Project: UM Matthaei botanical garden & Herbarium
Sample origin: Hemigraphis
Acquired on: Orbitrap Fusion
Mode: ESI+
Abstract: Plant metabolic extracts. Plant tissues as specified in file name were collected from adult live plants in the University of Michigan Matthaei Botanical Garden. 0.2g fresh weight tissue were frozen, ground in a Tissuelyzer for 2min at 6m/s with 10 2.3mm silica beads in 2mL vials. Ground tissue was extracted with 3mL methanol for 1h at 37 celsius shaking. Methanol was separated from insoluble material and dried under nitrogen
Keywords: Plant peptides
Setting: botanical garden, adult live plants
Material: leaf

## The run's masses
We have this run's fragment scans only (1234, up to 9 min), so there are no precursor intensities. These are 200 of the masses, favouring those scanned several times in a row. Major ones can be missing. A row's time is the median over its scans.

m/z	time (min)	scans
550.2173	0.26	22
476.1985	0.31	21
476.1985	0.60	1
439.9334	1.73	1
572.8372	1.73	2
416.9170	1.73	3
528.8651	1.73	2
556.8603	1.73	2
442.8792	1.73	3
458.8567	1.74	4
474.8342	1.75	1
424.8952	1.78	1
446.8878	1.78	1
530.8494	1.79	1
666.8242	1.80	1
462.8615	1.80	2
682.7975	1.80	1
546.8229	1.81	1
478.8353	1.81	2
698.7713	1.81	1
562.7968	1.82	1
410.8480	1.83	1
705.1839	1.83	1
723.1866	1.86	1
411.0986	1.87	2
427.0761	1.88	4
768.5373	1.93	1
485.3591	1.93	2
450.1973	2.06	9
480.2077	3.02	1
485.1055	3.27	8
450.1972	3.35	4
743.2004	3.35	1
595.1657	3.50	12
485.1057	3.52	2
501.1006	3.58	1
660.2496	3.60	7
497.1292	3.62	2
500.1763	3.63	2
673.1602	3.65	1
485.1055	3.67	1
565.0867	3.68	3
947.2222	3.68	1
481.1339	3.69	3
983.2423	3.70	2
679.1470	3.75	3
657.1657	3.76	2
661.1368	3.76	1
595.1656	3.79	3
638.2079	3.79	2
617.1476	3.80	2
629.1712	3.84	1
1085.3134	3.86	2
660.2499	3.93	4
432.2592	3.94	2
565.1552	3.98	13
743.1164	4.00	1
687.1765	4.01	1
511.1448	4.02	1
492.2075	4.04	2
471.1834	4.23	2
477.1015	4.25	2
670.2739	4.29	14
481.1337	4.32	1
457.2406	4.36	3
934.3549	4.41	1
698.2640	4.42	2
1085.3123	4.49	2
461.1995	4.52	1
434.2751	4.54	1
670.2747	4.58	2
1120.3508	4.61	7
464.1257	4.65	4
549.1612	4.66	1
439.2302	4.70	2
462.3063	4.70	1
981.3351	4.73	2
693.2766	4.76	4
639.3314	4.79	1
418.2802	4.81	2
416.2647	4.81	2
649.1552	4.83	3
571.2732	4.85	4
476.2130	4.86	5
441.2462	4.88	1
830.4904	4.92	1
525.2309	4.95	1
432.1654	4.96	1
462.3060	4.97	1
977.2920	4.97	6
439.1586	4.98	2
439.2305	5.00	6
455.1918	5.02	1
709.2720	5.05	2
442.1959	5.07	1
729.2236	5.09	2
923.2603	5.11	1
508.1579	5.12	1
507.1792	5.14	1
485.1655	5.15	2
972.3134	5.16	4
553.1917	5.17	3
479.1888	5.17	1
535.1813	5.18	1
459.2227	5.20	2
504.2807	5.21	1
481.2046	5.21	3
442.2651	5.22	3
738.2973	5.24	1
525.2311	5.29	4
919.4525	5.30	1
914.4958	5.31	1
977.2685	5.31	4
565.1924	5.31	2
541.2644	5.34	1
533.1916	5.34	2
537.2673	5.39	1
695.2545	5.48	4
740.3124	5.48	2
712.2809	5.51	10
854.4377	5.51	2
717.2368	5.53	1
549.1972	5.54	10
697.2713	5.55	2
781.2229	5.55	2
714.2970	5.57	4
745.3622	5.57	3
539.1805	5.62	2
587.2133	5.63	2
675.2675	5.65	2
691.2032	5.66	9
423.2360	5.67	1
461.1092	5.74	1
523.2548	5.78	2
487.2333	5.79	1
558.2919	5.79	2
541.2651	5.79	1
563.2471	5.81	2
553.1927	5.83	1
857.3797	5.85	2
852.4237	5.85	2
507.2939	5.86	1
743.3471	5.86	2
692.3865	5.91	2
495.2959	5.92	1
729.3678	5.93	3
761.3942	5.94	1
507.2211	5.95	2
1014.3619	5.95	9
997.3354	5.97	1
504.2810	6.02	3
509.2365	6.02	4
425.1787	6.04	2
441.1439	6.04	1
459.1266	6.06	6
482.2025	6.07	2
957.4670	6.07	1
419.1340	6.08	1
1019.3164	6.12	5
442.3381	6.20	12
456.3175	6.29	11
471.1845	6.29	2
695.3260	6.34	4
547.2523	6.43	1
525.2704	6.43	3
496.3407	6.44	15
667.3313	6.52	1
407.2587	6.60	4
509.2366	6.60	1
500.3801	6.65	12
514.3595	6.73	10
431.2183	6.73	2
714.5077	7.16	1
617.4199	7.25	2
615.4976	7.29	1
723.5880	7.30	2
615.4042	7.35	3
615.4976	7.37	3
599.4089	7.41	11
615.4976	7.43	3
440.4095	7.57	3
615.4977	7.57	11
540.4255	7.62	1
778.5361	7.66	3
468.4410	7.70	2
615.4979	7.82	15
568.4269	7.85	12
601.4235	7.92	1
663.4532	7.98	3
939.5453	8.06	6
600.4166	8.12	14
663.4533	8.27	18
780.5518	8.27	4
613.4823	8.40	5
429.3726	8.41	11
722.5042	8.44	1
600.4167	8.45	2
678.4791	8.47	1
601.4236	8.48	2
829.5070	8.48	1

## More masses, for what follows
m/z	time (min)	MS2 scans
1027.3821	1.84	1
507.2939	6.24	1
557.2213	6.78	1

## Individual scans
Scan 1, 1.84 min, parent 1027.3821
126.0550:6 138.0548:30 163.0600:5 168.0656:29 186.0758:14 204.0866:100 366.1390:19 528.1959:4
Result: Tentatively CC(=O)NC1C(OC2C(CO)OC(O)C(NC(C)=O)C2OC2OC(C)C(O)C(O)C2O)OC(CO)C(OC2OC(COC3OC(CO)C(O)C(O)C3O)C(O)C(O)C2OC2OCC(O)C(O)C2O)C1O or a related isomer (C39H66N2O29, [M+H]+). Estimated probability 0.53. Likely class: Organooxygen compounds.
Peak assignments:
  126.0550 C6H8NO2+
  138.0548 C7H8NO2+
  163.0600 C6H11O5+
  168.0656 C8H10NO3+
  186.0758 C8H12NO4+
  204.0866 C8H14NO5+
  366.1390 C14H24NO10+
Possible structures for C39H66N2O29 [M+H]+ (probability):
  CC(=O)NC1C(OC2C(CO)OC(O)C(NC(C)=O)C2OC2OC(C)C(O)C(O)C2O)OC(CO)C(OC2OC(COC3OC(CO)C(O)C(O)C3O)C(O)C(O)C2OC2OCC(O)C(O)C2O)C1O (0.16)
  CC(=O)NC1C(OC2C(CO)OC(O)C(NC(C)=O)C2OC2OC(C)C(O)C(O)C2O)OC(CO)C(OC2OC(COC3OC(CO)C(O)C(O)C3O)C(O)C(O)C2OC2OC(CO)C(O)C2O)C1O (0.07)
  CC(=O)NC1C(O)OC(CO)C(OC2OC(CO)C(OC3OC(COC4OC(CO)C(O)C(O)C4O)C(O)C(OC4OC(C)C(O)C(O)C4O)C3OC3OC(CO)C(O)C3O)C(O)C2NC(C)=O)C1O (0.05)
  CC(=O)NC1C(OC2C(CO)OC(O)C(NC(C)=O)C2OC2OC(C)C(O)C(O)C2O)OC(CO)C(OC2OC(CO)C(O)C(OC3OC(CO)C(O)C(O)C3O)C2OC2OCC(O)C(O)C2O)C1O (0.04)
  CC(=O)NC1C(O)OC(CO)C(OC2OC(CO)C(OC3OC(COC4OC(CO)C(O)C(O)C4O)C(O)C(OC4OC(C)C(O)C(O)C4O)C3OC3OCC(O)C(O)C3O)C(O)C2NC(C)=O)C1O (0.04)
  other (0.64)

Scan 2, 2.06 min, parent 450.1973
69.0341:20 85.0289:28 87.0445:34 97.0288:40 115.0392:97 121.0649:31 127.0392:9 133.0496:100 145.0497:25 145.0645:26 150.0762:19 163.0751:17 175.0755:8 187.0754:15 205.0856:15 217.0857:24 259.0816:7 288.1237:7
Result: [M+NH4]+ of C19H28O11: osmanthuside H, OCC1(O)COC(OCC2OC(OCCc3ccc(O)cc3)C(O)C(O)C2O)C1O, or an isomer much like it. Estimated probability 0.92. Likely class: Phenols.
Peak assignments:
  69.0341 C4H5O+
  85.0289 C4H5O2+
  87.0445 C4H7O2+
  97.0288 C5H5O2+
  115.0392 C5H7O3+
  121.0649 C8H9O+
  127.0392 C6H7O3+
  133.0496 C5H9O4+
  145.0497 C6H9O4+
  145.0645 C10H9O+
  150.0762 C5H12NO4+
  163.0751 C10H11O2+
  175.0755 C11H11O2+
  187.0754 C12H11O2+
  205.0856 C12H13O3+
  217.0857 C13H13O3+
  259.0816 C11H15O7+
  288.1237 C16H18NO4+

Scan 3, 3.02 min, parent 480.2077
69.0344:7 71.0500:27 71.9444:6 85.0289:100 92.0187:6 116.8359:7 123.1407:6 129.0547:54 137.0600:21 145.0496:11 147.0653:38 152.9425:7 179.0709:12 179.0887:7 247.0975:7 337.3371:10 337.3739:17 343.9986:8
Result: Formula C20H30O12, ion [M+NH4]+. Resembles Verbasoside (C1(OCCc2ccc(O)c(O)c2)OC(CO)C(O)C(OC2OC(C)C(O)C(O)C2O)C1O) but not peak for peak; possibly an isomer.
Peak assignments:
  69.0344 C4H5O+
  71.0500 C4H7O+
  85.0289 C4H5O2+
  129.0547 C6H9O3+
  137.0600 C8H9O2+
  145.0496 C6H9O4+
  147.0653 C6H11O4+
  179.0709 C10H11O3+
  247.0975 C14H15O4+

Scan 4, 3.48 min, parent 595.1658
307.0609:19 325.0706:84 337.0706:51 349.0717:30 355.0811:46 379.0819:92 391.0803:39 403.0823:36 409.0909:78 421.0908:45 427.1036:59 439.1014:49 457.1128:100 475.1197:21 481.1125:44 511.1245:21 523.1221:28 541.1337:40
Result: Vicenin 2, C27H30O15, [M+H]+, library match (level 2). SMILES C(O)C1OC(c2c(O)c(C3OC(CO)C(O)C(O)C3O)c(O)c3c(=O)cc(-c4ccc(O)cc4)oc23)C(O)C(O)C1O.
Peak assignments:
  307.0609 C18H11O5+
  325.0706 C18H13O6+
  337.0706 C19H13O6+
  355.0811 C19H15O7+
  427.1036 C22H19O9+
  457.1128 C23H21O10+
  481.1125 C25H21O10+
  511.1245 C26H23O11+
  523.1221 C27H23O11+
  541.1337 C27H25O12+

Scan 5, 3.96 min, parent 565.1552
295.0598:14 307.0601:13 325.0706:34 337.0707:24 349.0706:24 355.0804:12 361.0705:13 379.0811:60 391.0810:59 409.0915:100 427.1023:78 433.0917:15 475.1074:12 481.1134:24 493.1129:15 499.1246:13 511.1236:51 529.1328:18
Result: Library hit: Isoschaftoside; C26H28O14; [M+H]+; OC1C(O)COC(c2c(O)c(C3OC(CO)C(O)C(O)C3O)c3oc(-c4ccc(O)cc4)cc(=O)c3c2O)C1O. Could also be Schaftoside (O=c1cc(-c2ccc(O)cc2)oc2c(C3OCC(O)C(O)C3O)c(O)c(C3OC(CO)C(O)C(O)C3O)c(O)c12). Compound class: Phenylpropanoids and polyketides > Flavonoids.
Peak assignments:
  295.0598 C17H11O5+
  307.0601 C18H11O5+
  325.0706 C18H13O6+
  337.0707 C19H13O6+
  355.0804 C19H15O7+
  427.1023 C22H19O9+
  433.0917 C24H17O8+
  475.1074 C19H23O14+
  481.1134 C25H21O10+
  493.1129 C26H21O10+
  499.1246 C25H23O11+
  511.1236 C26H23O11+
  529.1328 C26H25O12+

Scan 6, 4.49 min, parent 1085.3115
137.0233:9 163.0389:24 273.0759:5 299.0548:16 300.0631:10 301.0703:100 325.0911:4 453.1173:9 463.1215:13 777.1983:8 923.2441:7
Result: Tentatively COc1cc(C=CC(=O)OC2C(COC3OC(C)C(O)C(O)C3O)OC(Oc3c(-c4ccc(O)cc4)oc4cc(OC5OC(C)C(O)C(O)C5O)cc(O)c4c3=O)C(OC3OC(C)C(O)C(O)C3O)C2O)ccc1O or a related isomer (C49H58O26, [M+Na]+). Estimated probability 0.51. Likely class: Flavonoids. This ion alone may not settle the call.
Peak assignments:
  137.0233 C7H5O3+
  163.0389 C9H7O3+
  273.0759 C15H13O5+
  299.0548 C16H11O6+
  300.0631 C16H12O6+•
  301.0703 C16H13O6+
  777.1983 C37H38NaO17+

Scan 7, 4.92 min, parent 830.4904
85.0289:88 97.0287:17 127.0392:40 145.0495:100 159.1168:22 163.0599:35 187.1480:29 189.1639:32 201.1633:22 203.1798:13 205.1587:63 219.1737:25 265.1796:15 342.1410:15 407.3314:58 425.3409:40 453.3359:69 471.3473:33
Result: Tentatively CC1(C)CCC2(C(=O)OC3OC(CO)C(O)C(O)C3OC3OC(CO)C(O)C(O)C3O)CCC3(C)C(=CCC4C5(C)CC(O)C(O)C(C)(C)C5CCC43C)C2C1O or a related isomer (C42H68O15, [M+NH4]+). Estimated probability 0.52. Likely class: Prenol lipids.
Peak assignments:
  85.0289 C4H5O2+
  97.0287 C5H5O2+
  127.0392 C6H7O3+
  145.0495 C6H9O4+
  159.1168 C12H15+
  163.0599 C6H11O5+
  187.1480 C14H19+
  189.1639 C14H21+
  201.1633 C15H21+
  203.1798 C15H23+
  205.1587 C14H21O+
  219.1737 C15H23O+
  265.1796 C16H25O3+
  342.1410 C12H24NO10+
  407.3314 C29H43O+
  425.3409 C29H45O2+
  453.3359 C30H45O3+
  471.3473 C30H47O4+
Possible structures for C42H68O15 [M+NH4]+ (probability):
  CC1(C)CCC2(C(=O)OC3OC(CO)C(O)C(O)C3OC3OC(CO)C(O)C(O)C3O)CCC3(C)C(=CCC4C5(C)CC(O)C(O)C(C)(C)C5CCC43C)C2C1O (0.33)
  CC1(C)CCC2(C(=O)OC3OC(COC4OC(CO)C(O)C(O)C4O)C(O)C(O)C3O)CCC3(C)C(=CCC4C5(C)CC(O)C(O)C(C)(C)C5CCC43C)C2C1O (0.03)
  other (0.64)

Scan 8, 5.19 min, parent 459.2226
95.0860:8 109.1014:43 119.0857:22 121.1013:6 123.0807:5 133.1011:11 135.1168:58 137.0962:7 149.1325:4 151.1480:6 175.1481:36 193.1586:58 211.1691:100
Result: Tentatively CC1=CC(=O)CC(C)(C)C1CCC(C)OC1OC(COC(=O)CC(=O)O)C(O)C(O)C1O or a related isomer (C22H34O10, [M+H]+). Estimated probability 0.70. Likely class: Fatty Acyls.
Peak assignments:
  95.0860 C7H11+
  109.1014 C8H13+
  119.0857 C9H11+
  121.1013 C9H13+
  123.0807 C8H11O+
  133.1011 C10H13+
  135.1168 C10H15+
  137.0962 C9H13O+
  149.1325 C11H17+
  151.1480 C11H19+
  175.1481 C13H19+
  193.1586 C13H21O+
  211.1691 C13H23O2+

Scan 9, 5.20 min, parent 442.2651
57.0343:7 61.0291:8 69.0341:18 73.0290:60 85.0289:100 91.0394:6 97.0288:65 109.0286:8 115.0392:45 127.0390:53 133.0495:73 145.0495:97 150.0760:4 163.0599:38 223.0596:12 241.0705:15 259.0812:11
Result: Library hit: 2-octoxy-6-[[(2S,3R,4S,5R)-3,4,5-trihydroxyoxan-2-yl]oxymethyl]oxane-3,4,5-triol; C19H36O10; [M+NH4]+; CCCCCCCCOC1OC(COC2OCC(O)C(O)C2O)C(O)C(O)C1O. Stereochemistry is not determined. (Fatty Acyls).
Peak assignments:
  57.0343 C3H5O+
  61.0291 C2H5O2+
  69.0341 C4H5O+
  73.0290 C3H5O2+
  85.0289 C4H5O2+
  91.0394 C3H7O3+
  97.0288 C5H5O2+
  109.0286 C6H5O2+
  115.0392 C5H7O3+
  127.0390 C6H7O3+
  133.0495 C5H9O4+
  145.0495 C6H9O4+
  150.0760 C5H12NO4+
  163.0599 C6H11O5+
  223.0596 C11H11O5+
  241.0705 C11H13O6+

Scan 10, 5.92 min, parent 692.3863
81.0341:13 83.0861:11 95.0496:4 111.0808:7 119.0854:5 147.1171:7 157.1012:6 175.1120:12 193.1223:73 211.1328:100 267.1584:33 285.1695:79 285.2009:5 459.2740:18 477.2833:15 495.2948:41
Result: Probably MGDG 24:4;O4, C33H54O14, as [M+NH4]+. Estimated probability 0.80.
Peak assignments:
  81.0341 C5H5O+
  83.0861 C6H11+
  95.0496 C6H7O+
  111.0808 C7H11O+
  119.0854 C9H11+
  147.1171 C11H15+
  157.1012 C12H13+
  175.1120 C12H15O+
  193.1223 C12H17O2+
  211.1328 C12H19O3+
  267.1584 C15H23O4+
  285.1695 C15H25O5+
  495.2948 C27H43O8+

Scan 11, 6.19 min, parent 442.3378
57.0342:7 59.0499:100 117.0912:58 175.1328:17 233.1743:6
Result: Likely PPG (7), CC(O)COC(C)COC(C)COC(C)COC(C)COC(C)COC(C)CO (C21H44O8, [M+NH4]+). Estimated probability 0.86. Likely class: Organooxygen compounds.
Peak assignments:
  57.0342 C3H5O+
  59.0499 C3H7O+
  117.0912 C6H13O2+
  175.1328 C9H19O3+
  233.1743 C12H25O4+
Possible structures for C21H44O8 [M+NH4]+ (probability):
  PPG (7), CC(O)COC(C)COC(C)COC(C)COC(C)COC(C)COC(C)CO (0.86)
  CC(O)COCC(C)OCC(C)OCC(C)OCC(C)OCC(C)OCC(C)O (0.03)
  other (0.11)

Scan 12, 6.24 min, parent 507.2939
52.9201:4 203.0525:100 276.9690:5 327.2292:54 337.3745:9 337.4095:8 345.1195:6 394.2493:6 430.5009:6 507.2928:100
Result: Likely C=C1C(OC2OC(CO)C(O)C(O)C2O)CC2C(C)(C)C(O)CCC2(C)C1CCC(C)=CCO or a close isomer (C26H44O8, [M+Na]+). Estimated probability 0.82. Likely class: Prenol lipids.
Peak assignments:
  203.0525 C6H12NaO6+
  327.2292 C20H32NaO2+
  507.2928 precursor

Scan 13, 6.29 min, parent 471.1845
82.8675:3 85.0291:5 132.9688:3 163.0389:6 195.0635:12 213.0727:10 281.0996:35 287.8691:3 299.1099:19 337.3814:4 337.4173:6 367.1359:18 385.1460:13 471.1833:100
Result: Likely CC(O)CC(=O)OC(C)CC(=O)OC(C)CC(=O)OC(C)CC(=O)OC(C)CC(=O)O (C20H32O11, [M+Na]+). Estimated probability 0.77. Likely class: Carboxylic acids and derivatives.
Peak assignments:
  85.0291 C4H5O2+
  163.0389 C9H7O3+
  195.0635 C8H12NaO4+
  213.0727 C8H14NaO5+
  281.0996 C12H18NaO6+
  299.1099 C12H20NaO7+
  367.1359 C16H24NaO8+
  385.1460 C16H26NaO9+
  471.1833 precursor
Possible structures for C20H32O11 [M+Na]+ (probability):
  CC(O)CC(=O)OC(C)CC(=O)OC(C)CC(=O)OC(C)CC(=O)OC(C)CC(=O)O (0.77)
  other (0.23)

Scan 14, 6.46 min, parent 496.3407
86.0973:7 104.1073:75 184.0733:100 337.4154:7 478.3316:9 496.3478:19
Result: Lipid: LPC 16:0 (C24H50NO7P, [M+H]+).
Peak assignments:
  86.0973 C5H12N+
  104.1073 C5H14NO+
  184.0733 C5H15NO4P+
  478.3316 C24H49NO6P+

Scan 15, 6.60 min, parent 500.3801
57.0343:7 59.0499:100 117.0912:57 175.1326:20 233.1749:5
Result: Likely PPG (8), CC(O)COC(C)COC(C)COC(C)COC(C)COC(C)COC(C)COC(C)CO (C24H50O9, [M+NH4]+). Estimated probability 0.72. Likely class: Organooxygen compounds.
Peak assignments:
  57.0343 C3H5O+
  59.0499 C3H7O+
  117.0912 C6H13O2+
  175.1326 C9H19O3+
  233.1749 C12H25O4+
Possible structures for C24H50O9 [M+NH4]+ (probability):
  PPG (8), CC(O)COC(C)COC(C)COC(C)COC(C)COC(C)COC(C)COC(C)CO (0.72)
  CC(O)COC(C)COC(C)COC(C)COCC(C)OCC(C)OCC(C)OCC(C)O (0.06)
  other (0.22)

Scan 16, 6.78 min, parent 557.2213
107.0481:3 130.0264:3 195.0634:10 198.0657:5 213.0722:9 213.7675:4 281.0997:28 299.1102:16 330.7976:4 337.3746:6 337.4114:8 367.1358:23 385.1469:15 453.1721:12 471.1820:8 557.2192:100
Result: Likely CC(O)CC(=O)OC(C)CC(=O)OC(C)CC(=O)OC(C)CC(=O)OC(C)CC(=O)OC(C)CC(=O)O (C24H38O13, [M+Na]+). Estimated probability 0.78. Likely class: Carboxylic acids and derivatives.
Peak assignments:
  195.0634 C8H12NaO4+
  198.0657 C11H11NaO2+•
  281.0997 C12H18NaO6+
  299.1102 C12H20NaO7+
  367.1358 C16H24NaO8+
  385.1469 C16H26NaO9+
  453.1721 C20H30NaO10+
  471.1820 C20H32NaO11+
  557.2192 precursor
Possible structures for C24H38O13 [M+Na]+ (probability):
  CC(O)CC(=O)OC(C)CC(=O)OC(C)CC(=O)OC(C)CC(=O)OC(C)CC(=O)OC(C)CC(=O)O (0.78)
  other (0.22)

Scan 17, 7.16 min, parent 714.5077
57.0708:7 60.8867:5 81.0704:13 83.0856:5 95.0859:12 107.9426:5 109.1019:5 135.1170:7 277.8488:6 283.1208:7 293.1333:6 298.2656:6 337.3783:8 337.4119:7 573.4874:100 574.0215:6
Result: Lipid: PE 34:3 (C39H72NO8P, [M+H]+).
Peak assignments:
  57.0708 C4H9+
  81.0704 C6H9+
  83.0856 C6H11+
  95.0859 C7H11+
  109.1019 C8H13+
  135.1170 C10H15+
  293.1333 C23H17+
  573.4874 C37H65O4+

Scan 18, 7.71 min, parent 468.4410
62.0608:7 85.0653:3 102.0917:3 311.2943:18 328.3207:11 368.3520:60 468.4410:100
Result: Likely CCCCCCCCCCCCCCCCCC(=O)OCCN1C(C)(C)CC(O)CC1(C)C or a close isomer (C29H57NO3, [M+H]+). Estimated probability 0.72. Likely class: Fatty Acyls.
Peak assignments:
  62.0608 C2H8NO+
  85.0653 C5H9O+
  102.0917 C5H12NO+
  311.2943 C20H39O2+
  328.3207 C20H42NO2+
  368.3520 C23H46NO2+
  468.4410 precursor

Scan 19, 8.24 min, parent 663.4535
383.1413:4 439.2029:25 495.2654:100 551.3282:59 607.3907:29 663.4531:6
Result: [M+H]+ of Tris(2,4-di-tert-butylphenyl)phosphate (C42H63O4P); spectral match. CC(C)(C)c1ccc(OP(=O)(Oc2ccc(C(C)(C)C)cc2C(C)(C)C)Oc2ccc(C(C)(C)C)cc2C(C)(C)C)c(C(C)(C)C)c1.
Peak assignments:
  383.1413 C22H24O4P+
  439.2029 C26H32O4P+
  495.2654 C30H40O4P+
  551.3282 C34H48O4P+
  607.3907 C38H56O4P+
  663.4531 precursor

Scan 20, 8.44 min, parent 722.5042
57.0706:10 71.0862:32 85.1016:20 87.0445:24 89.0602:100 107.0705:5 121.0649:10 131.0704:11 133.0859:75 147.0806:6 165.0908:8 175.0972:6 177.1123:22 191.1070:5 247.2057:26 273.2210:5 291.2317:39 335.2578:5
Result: Tentatively CCCCCCCCCc1ccc(OCCOCCOCCOCCOCCOCCOCCOCCOCCOCCOCCO)cc1 or a related isomer (C37H68O12, [M+NH4]+). Estimated probability 0.53. Likely class: Phenol ethers.
Peak assignments:
  57.0706 C4H9+
  71.0862 C5H11+
  85.1016 C6H13+
  87.0445 C4H7O2+
  89.0602 C4H9O2+
  107.0705 C4H11O3+
  121.0649 C8H9O+
  131.0704 C6H11O3+
  133.0859 C6H13O3+
  147.0806 C10H11O+
  165.0908 C10H13O2+
  175.0972 C8H15O4+
  177.1123 C8H17O4+
  191.1070 C12H15O2+
  247.2057 C17H27O+
  273.2210 C19H29O+
  291.2317 C19H31O2+
  335.2578 C21H35O3+
Possible structures for C37H68O12 [M+NH4]+ (probability):
  CCCCCCCCCc1ccc(OCCOCCOCCOCCOCCOCCOCCOCCOCCOCCOCCO)cc1 (0.37)
  CCCCCCC(C)(C)c1ccc(OCCOCCOCCOCCOCCOCCOCCOCCOCCOCCOCCO)cc1 (0.11)
  CCC(C)CCC(CC)c1ccc(OCCOCCOCCOCCOCCOCCOCCOCCOCCOCCOCCO)cc1 (0.06)
  other (0.46)

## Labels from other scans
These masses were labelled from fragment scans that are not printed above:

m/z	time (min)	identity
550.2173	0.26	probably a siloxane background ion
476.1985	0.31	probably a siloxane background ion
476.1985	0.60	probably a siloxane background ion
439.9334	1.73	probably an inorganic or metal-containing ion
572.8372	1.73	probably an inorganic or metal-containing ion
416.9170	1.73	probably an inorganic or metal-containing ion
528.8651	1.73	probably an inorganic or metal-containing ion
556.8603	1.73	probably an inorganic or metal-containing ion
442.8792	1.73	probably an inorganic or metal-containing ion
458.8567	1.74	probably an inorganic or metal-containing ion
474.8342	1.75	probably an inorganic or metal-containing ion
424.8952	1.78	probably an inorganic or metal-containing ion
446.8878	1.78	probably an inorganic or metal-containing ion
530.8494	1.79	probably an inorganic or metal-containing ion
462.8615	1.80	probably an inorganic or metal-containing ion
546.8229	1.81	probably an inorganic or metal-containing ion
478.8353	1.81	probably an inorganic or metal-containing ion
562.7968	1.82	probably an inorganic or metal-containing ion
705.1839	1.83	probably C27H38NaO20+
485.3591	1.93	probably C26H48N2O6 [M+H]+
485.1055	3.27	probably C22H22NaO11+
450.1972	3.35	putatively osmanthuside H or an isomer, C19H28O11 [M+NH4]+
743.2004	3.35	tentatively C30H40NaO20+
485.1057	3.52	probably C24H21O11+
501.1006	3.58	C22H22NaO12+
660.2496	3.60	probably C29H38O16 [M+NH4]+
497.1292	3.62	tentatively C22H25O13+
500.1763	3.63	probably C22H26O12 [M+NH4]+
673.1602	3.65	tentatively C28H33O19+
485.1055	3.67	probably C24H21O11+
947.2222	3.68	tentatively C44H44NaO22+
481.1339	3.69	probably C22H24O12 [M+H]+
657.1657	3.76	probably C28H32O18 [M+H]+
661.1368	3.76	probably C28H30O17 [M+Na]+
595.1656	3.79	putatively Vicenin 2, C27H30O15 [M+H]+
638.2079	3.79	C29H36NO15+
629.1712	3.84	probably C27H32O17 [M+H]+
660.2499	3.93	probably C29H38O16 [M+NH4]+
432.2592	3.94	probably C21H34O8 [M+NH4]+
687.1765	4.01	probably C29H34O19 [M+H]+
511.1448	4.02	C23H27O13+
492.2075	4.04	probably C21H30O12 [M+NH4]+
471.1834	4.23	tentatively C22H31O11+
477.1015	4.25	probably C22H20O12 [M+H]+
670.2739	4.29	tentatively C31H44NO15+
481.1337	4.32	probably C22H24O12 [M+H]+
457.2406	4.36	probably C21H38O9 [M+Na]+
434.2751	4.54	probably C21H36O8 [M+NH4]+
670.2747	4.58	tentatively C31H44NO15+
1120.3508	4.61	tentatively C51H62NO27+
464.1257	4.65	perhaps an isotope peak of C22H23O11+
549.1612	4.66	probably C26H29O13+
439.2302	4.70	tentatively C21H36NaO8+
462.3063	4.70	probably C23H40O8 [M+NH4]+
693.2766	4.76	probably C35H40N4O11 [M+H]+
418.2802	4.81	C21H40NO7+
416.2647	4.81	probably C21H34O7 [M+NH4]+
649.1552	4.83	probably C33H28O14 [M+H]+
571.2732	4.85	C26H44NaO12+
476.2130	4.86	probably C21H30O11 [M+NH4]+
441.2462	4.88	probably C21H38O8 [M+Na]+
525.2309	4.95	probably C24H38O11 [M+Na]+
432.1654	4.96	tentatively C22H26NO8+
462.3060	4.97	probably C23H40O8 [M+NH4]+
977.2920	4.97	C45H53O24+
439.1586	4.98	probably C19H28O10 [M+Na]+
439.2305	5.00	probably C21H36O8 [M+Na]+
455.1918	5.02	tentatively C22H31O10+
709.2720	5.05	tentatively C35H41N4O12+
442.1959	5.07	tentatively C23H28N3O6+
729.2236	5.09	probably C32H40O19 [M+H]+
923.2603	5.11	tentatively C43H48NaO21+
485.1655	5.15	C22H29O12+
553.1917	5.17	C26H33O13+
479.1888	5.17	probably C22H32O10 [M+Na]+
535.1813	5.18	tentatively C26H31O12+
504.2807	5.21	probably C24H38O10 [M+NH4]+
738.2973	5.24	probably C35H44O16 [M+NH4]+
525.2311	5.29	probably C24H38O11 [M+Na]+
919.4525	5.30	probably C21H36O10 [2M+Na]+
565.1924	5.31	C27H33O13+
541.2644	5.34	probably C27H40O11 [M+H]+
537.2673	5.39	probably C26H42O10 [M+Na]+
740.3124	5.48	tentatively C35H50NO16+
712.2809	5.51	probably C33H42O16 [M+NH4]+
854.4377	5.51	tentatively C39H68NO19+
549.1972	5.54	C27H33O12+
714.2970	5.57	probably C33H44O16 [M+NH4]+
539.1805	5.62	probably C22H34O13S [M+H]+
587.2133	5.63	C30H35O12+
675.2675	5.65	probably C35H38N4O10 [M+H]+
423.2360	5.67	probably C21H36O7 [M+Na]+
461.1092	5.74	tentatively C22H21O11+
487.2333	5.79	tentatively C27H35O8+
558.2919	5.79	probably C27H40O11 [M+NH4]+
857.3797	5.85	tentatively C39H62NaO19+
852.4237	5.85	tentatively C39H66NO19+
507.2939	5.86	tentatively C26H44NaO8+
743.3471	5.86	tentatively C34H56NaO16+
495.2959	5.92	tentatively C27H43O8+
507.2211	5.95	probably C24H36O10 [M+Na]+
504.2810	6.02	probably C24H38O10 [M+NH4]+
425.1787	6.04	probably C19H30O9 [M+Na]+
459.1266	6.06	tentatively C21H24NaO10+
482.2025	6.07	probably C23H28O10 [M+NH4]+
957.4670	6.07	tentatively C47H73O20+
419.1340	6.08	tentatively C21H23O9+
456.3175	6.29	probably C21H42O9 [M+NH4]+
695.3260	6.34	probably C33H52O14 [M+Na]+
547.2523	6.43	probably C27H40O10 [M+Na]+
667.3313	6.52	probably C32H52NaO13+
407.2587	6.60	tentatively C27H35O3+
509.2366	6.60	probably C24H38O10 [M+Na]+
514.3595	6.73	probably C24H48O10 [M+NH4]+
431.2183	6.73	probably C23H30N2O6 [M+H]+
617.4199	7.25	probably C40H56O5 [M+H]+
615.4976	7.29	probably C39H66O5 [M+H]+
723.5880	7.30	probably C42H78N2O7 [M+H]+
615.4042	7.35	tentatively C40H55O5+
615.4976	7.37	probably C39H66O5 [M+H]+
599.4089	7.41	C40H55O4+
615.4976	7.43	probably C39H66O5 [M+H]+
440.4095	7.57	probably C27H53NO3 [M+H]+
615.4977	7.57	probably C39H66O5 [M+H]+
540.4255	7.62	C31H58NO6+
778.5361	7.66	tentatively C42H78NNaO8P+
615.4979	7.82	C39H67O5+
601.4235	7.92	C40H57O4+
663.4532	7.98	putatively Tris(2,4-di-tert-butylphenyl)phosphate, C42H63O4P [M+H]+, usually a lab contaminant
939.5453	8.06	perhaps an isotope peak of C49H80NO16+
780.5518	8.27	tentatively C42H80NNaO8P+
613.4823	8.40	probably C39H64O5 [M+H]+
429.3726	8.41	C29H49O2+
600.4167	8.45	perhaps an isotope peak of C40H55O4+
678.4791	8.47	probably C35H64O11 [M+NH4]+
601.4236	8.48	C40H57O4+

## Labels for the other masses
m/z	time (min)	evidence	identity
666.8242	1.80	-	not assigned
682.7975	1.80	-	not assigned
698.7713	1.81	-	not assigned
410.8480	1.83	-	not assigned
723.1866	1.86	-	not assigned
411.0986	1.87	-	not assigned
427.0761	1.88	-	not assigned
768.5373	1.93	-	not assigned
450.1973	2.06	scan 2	osmanthuside H or an isomer, C19H28O11 [M+NH4]+
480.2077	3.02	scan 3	tentatively Verbasoside or an isomer, C20H30O12 [M+NH4]+
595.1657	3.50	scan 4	putatively Vicenin 2, C27H30O15 [M+H]+
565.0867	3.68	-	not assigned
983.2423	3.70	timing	probably [2M+Na]+ of the molecule that gives 481.1339 (C22H24O12)
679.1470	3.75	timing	probably [M+Na]+ of the molecule that gives 657.1657 (C28H32O18)
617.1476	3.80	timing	probably [M+Na]+ of the molecule that gives 595.1656 (putatively Vicenin 2)
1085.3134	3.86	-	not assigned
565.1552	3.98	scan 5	putatively Isoschaftoside or an isomer, C26H28O14 [M+H]+
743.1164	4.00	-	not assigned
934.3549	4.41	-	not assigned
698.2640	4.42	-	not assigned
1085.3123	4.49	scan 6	tentatively COc1cc(C=CC(=O)OC2C(COC3OC(C)C(O)C(O)C3O)OC(Oc3c(-c4ccc(O)cc4)oc4cc(OC5OC(C)C(O)C(O)C5O)cc(O)c4c3=O)C(OC3OC(C)C(O)C(O)C3O)C2O)ccc1O or an isomer, C49H58O26 [M+Na]+
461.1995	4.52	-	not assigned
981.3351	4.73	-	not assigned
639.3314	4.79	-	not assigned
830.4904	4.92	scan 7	tentatively CC1(C)CCC2(C(=O)OC3OC(CO)C(O)C(O)C3OC3OC(CO)C(O)C(O)C3O)CCC3(C)C(=CCC4C5(C)CC(O)C(O)C(C)(C)C5CCC43C)C2C1O or an isomer, C42H68O15 [M+NH4]+
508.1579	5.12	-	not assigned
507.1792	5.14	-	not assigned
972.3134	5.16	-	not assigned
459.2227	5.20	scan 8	tentatively CC1=CC(=O)CC(C)(C)C1CCC(C)OC1OC(COC(=O)CC(=O)O)C(O)C(O)C1O or an isomer, C22H34O10 [M+H]+
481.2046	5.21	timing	probably [M+Na]+ of the molecule that gives 459.2227 (C22H34O10)
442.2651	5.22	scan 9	putatively 2-octoxy-6-[[(2S,3R,4S,5R)-3,4,5-trihydroxyoxan-2-yl]oxymethyl]oxane-3,4,5-triol or an isomer, C19H36O10 [M+NH4]+
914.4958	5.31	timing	probably [2M+NH4]+ of the molecule that gives 919.4525 (C21H36O10)
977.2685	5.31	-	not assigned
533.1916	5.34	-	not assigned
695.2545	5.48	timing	probably [M+H]+ of the molecule that gives 712.2809 (C33H42O16)
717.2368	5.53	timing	probably [M+Na]+ of the molecule that gives 712.2809 (C33H42O16)
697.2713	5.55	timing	probably [M+H]+ of the molecule that gives 714.2970 (C33H44O16)
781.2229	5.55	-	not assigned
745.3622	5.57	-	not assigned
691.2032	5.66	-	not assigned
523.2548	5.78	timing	probably [M+H-H2O]+ of the molecule that gives 558.2919 (C27H40O11)
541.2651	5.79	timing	probably [M+H]+ of the molecule that gives 558.2919 (C27H40O11)
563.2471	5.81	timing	probably [M+Na]+ of the molecule that gives 558.2919 (C27H40O11)
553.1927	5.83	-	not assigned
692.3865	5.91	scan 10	likely MGDG 24:4;O4, C33H54O14 [M+NH4]+
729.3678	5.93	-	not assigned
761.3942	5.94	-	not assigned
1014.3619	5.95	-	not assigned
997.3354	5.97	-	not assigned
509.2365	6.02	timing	probably [M+Na]+ of the molecule that gives 504.2810 (C24H38O10)
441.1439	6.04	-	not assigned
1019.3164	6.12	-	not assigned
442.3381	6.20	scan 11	likely PPG (7), C21H44O8 [M+NH4]+, usually a lab contaminant
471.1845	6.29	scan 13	likely CC(O)CC(=O)OC(C)CC(=O)OC(C)CC(=O)OC(C)CC(=O)OC(C)CC(=O)O, C20H32O11 [M+Na]+
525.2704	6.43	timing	probably [M+H]+ of the molecule that gives 547.2523 (C27H40O10)
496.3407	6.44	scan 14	LPC 16:0, C24H50NO7P [M+H]+
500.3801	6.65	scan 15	likely PPG (8), C24H50O9 [M+NH4]+, usually a lab contaminant
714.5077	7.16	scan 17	PE 34:3, C39H72NO8P [M+H]+
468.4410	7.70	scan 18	likely CCCCCCCCCCCCCCCCCC(=O)OCCN1C(C)(C)CC(O)CC1(C)C or an isomer, C29H57NO3 [M+H]+, usually a lab contaminant
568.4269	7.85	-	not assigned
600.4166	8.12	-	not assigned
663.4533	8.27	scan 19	putatively Tris(2,4-di-tert-butylphenyl)phosphate, C42H63O4P [M+H]+, usually a lab contaminant
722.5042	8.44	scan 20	tentatively CCCCCCCCCc1ccc(OCCOCCOCCOCCOCCOCCOCCOCCOCCOCCOCCO)cc1 or an isomer, C37H68O12 [M+NH4]+, usually a lab contaminant
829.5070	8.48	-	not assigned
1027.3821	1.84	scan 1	tentatively CC(=O)NC1C(OC2C(CO)OC(O)C(NC(C)=O)C2OC2OC(C)C(O)C(O)C2O)OC(CO)C(OC2OC(COC3OC(CO)C(O)C(O)C3O)C(O)C(O)C2OC2OCC(O)C(O)C2O)C1O or an isomer, C39H66N2O29 [M+H]+
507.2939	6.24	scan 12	likely C=C1C(OC2OC(CO)C(O)C(O)C2O)CC2C(C)(C)C(O)CCC2(C)C1CCC(C)=CCO or an isomer, C26H44O8 [M+Na]+
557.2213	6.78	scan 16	likely CC(O)CC(=O)OC(C)CC(=O)OC(C)CC(=O)OC(C)CC(=O)OC(C)CC(=O)OC(C)CC(=O)O, C24H38O13 [M+Na]+, usually a lab contaminant

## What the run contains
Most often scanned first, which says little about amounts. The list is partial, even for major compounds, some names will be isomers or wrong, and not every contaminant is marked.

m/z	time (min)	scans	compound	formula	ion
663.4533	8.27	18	putatively Tris(2,4-di-tert-butylphenyl)phosphate, usually a lab contaminant	C42H63O4P	[M+H]+
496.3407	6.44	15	LPC 16:0	C24H50NO7P	[M+H]+
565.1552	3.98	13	putatively Isoschaftoside or an isomer	C26H28O14	[M+H]+
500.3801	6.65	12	likely PPG (8), usually a lab contaminant	C24H50O9	[M+NH4]+
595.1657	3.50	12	putatively Vicenin 2	C27H30O15	[M+H]+
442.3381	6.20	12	likely PPG (7), usually a lab contaminant	C21H44O8	[M+NH4]+
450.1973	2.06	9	osmanthuside H or an isomer	C19H28O11	[M+NH4]+
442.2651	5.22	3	putatively 2-octoxy-6-[[(2S,3R,4S,5R)-3,4,5-trihydroxyoxan-2-yl]oxymethyl]oxane-3,4,5-triol or an isomer	C19H36O10	[M+NH4]+
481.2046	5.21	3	tentatively CC1=CC(=O)CC(C)(C)C1CCC(C)OC1OC(COC(=O)CC(=O)O)C(O)C(O)C1O or an isomer	C22H34O10	probably [M+Na]+
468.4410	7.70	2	likely CCCCCCCCCCCCCCCCCC(=O)OCCN1C(C)(C)CC(O)CC1(C)C or an isomer, usually a lab contaminant	C29H57NO3	[M+H]+
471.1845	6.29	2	likely CC(O)CC(=O)OC(C)CC(=O)OC(C)CC(=O)OC(C)CC(=O)OC(C)CC(=O)O	C20H32O11	[M+Na]+
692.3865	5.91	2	likely MGDG 24:4;O4	C33H54O14	[M+NH4]+
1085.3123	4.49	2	tentatively COc1cc(C=CC(=O)OC2C(COC3OC(C)C(O)C(O)C3O)OC(Oc3c(-c4ccc(O)cc4)oc4cc(OC5OC(C)C(O)C(O)C5O)cc(O)c4c3=O)C(OC3OC(C)C(O)C(O)C3O)C2O)ccc1O or an isomer	C49H58O26	[M+Na]+
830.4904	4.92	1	tentatively CC1(C)CCC2(C(=O)OC3OC(CO)C(O)C(O)C3OC3OC(CO)C(O)C(O)C3O)CCC3(C)C(=CCC4C5(C)CC(O)C(O)C(C)(C)C5CCC43C)C2C1O or an isomer	C42H68O15	[M+NH4]+
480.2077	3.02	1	tentatively Verbasoside or an isomer	C20H30O12	[M+NH4]+
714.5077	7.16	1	PE 34:3	C39H72NO8P	[M+H]+
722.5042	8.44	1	tentatively CCCCCCCCCc1ccc(OCCOCCOCCOCCOCCOCCOCCOCCOCCOCCOCCO)cc1 or an isomer, usually a lab contaminant	C37H68O12	[M+NH4]+
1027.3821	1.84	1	tentatively CC(=O)NC1C(OC2C(CO)OC(O)C(NC(C)=O)C2OC2OC(C)C(O)C(O)C2O)OC(CO)C(OC2OC(COC3OC(CO)C(O)C(O)C3O)C(O)C(O)C2OC2OCC(O)C(O)C2O)C1O or an isomer	C39H66N2O29	[M+H]+
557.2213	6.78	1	likely CC(O)CC(=O)OC(C)CC(=O)OC(C)CC(=O)OC(C)CC(=O)OC(C)CC(=O)OC(C)CC(=O)O, usually a lab contaminant	C24H38O13	[M+Na]+
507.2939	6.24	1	likely C=C1C(OC2OC(CO)C(O)C(O)C2O)CC2C(C)(C)C(O)CCC2(C)C1CCC(C)=CCO or an isomer	C26H44O8	[M+Na]+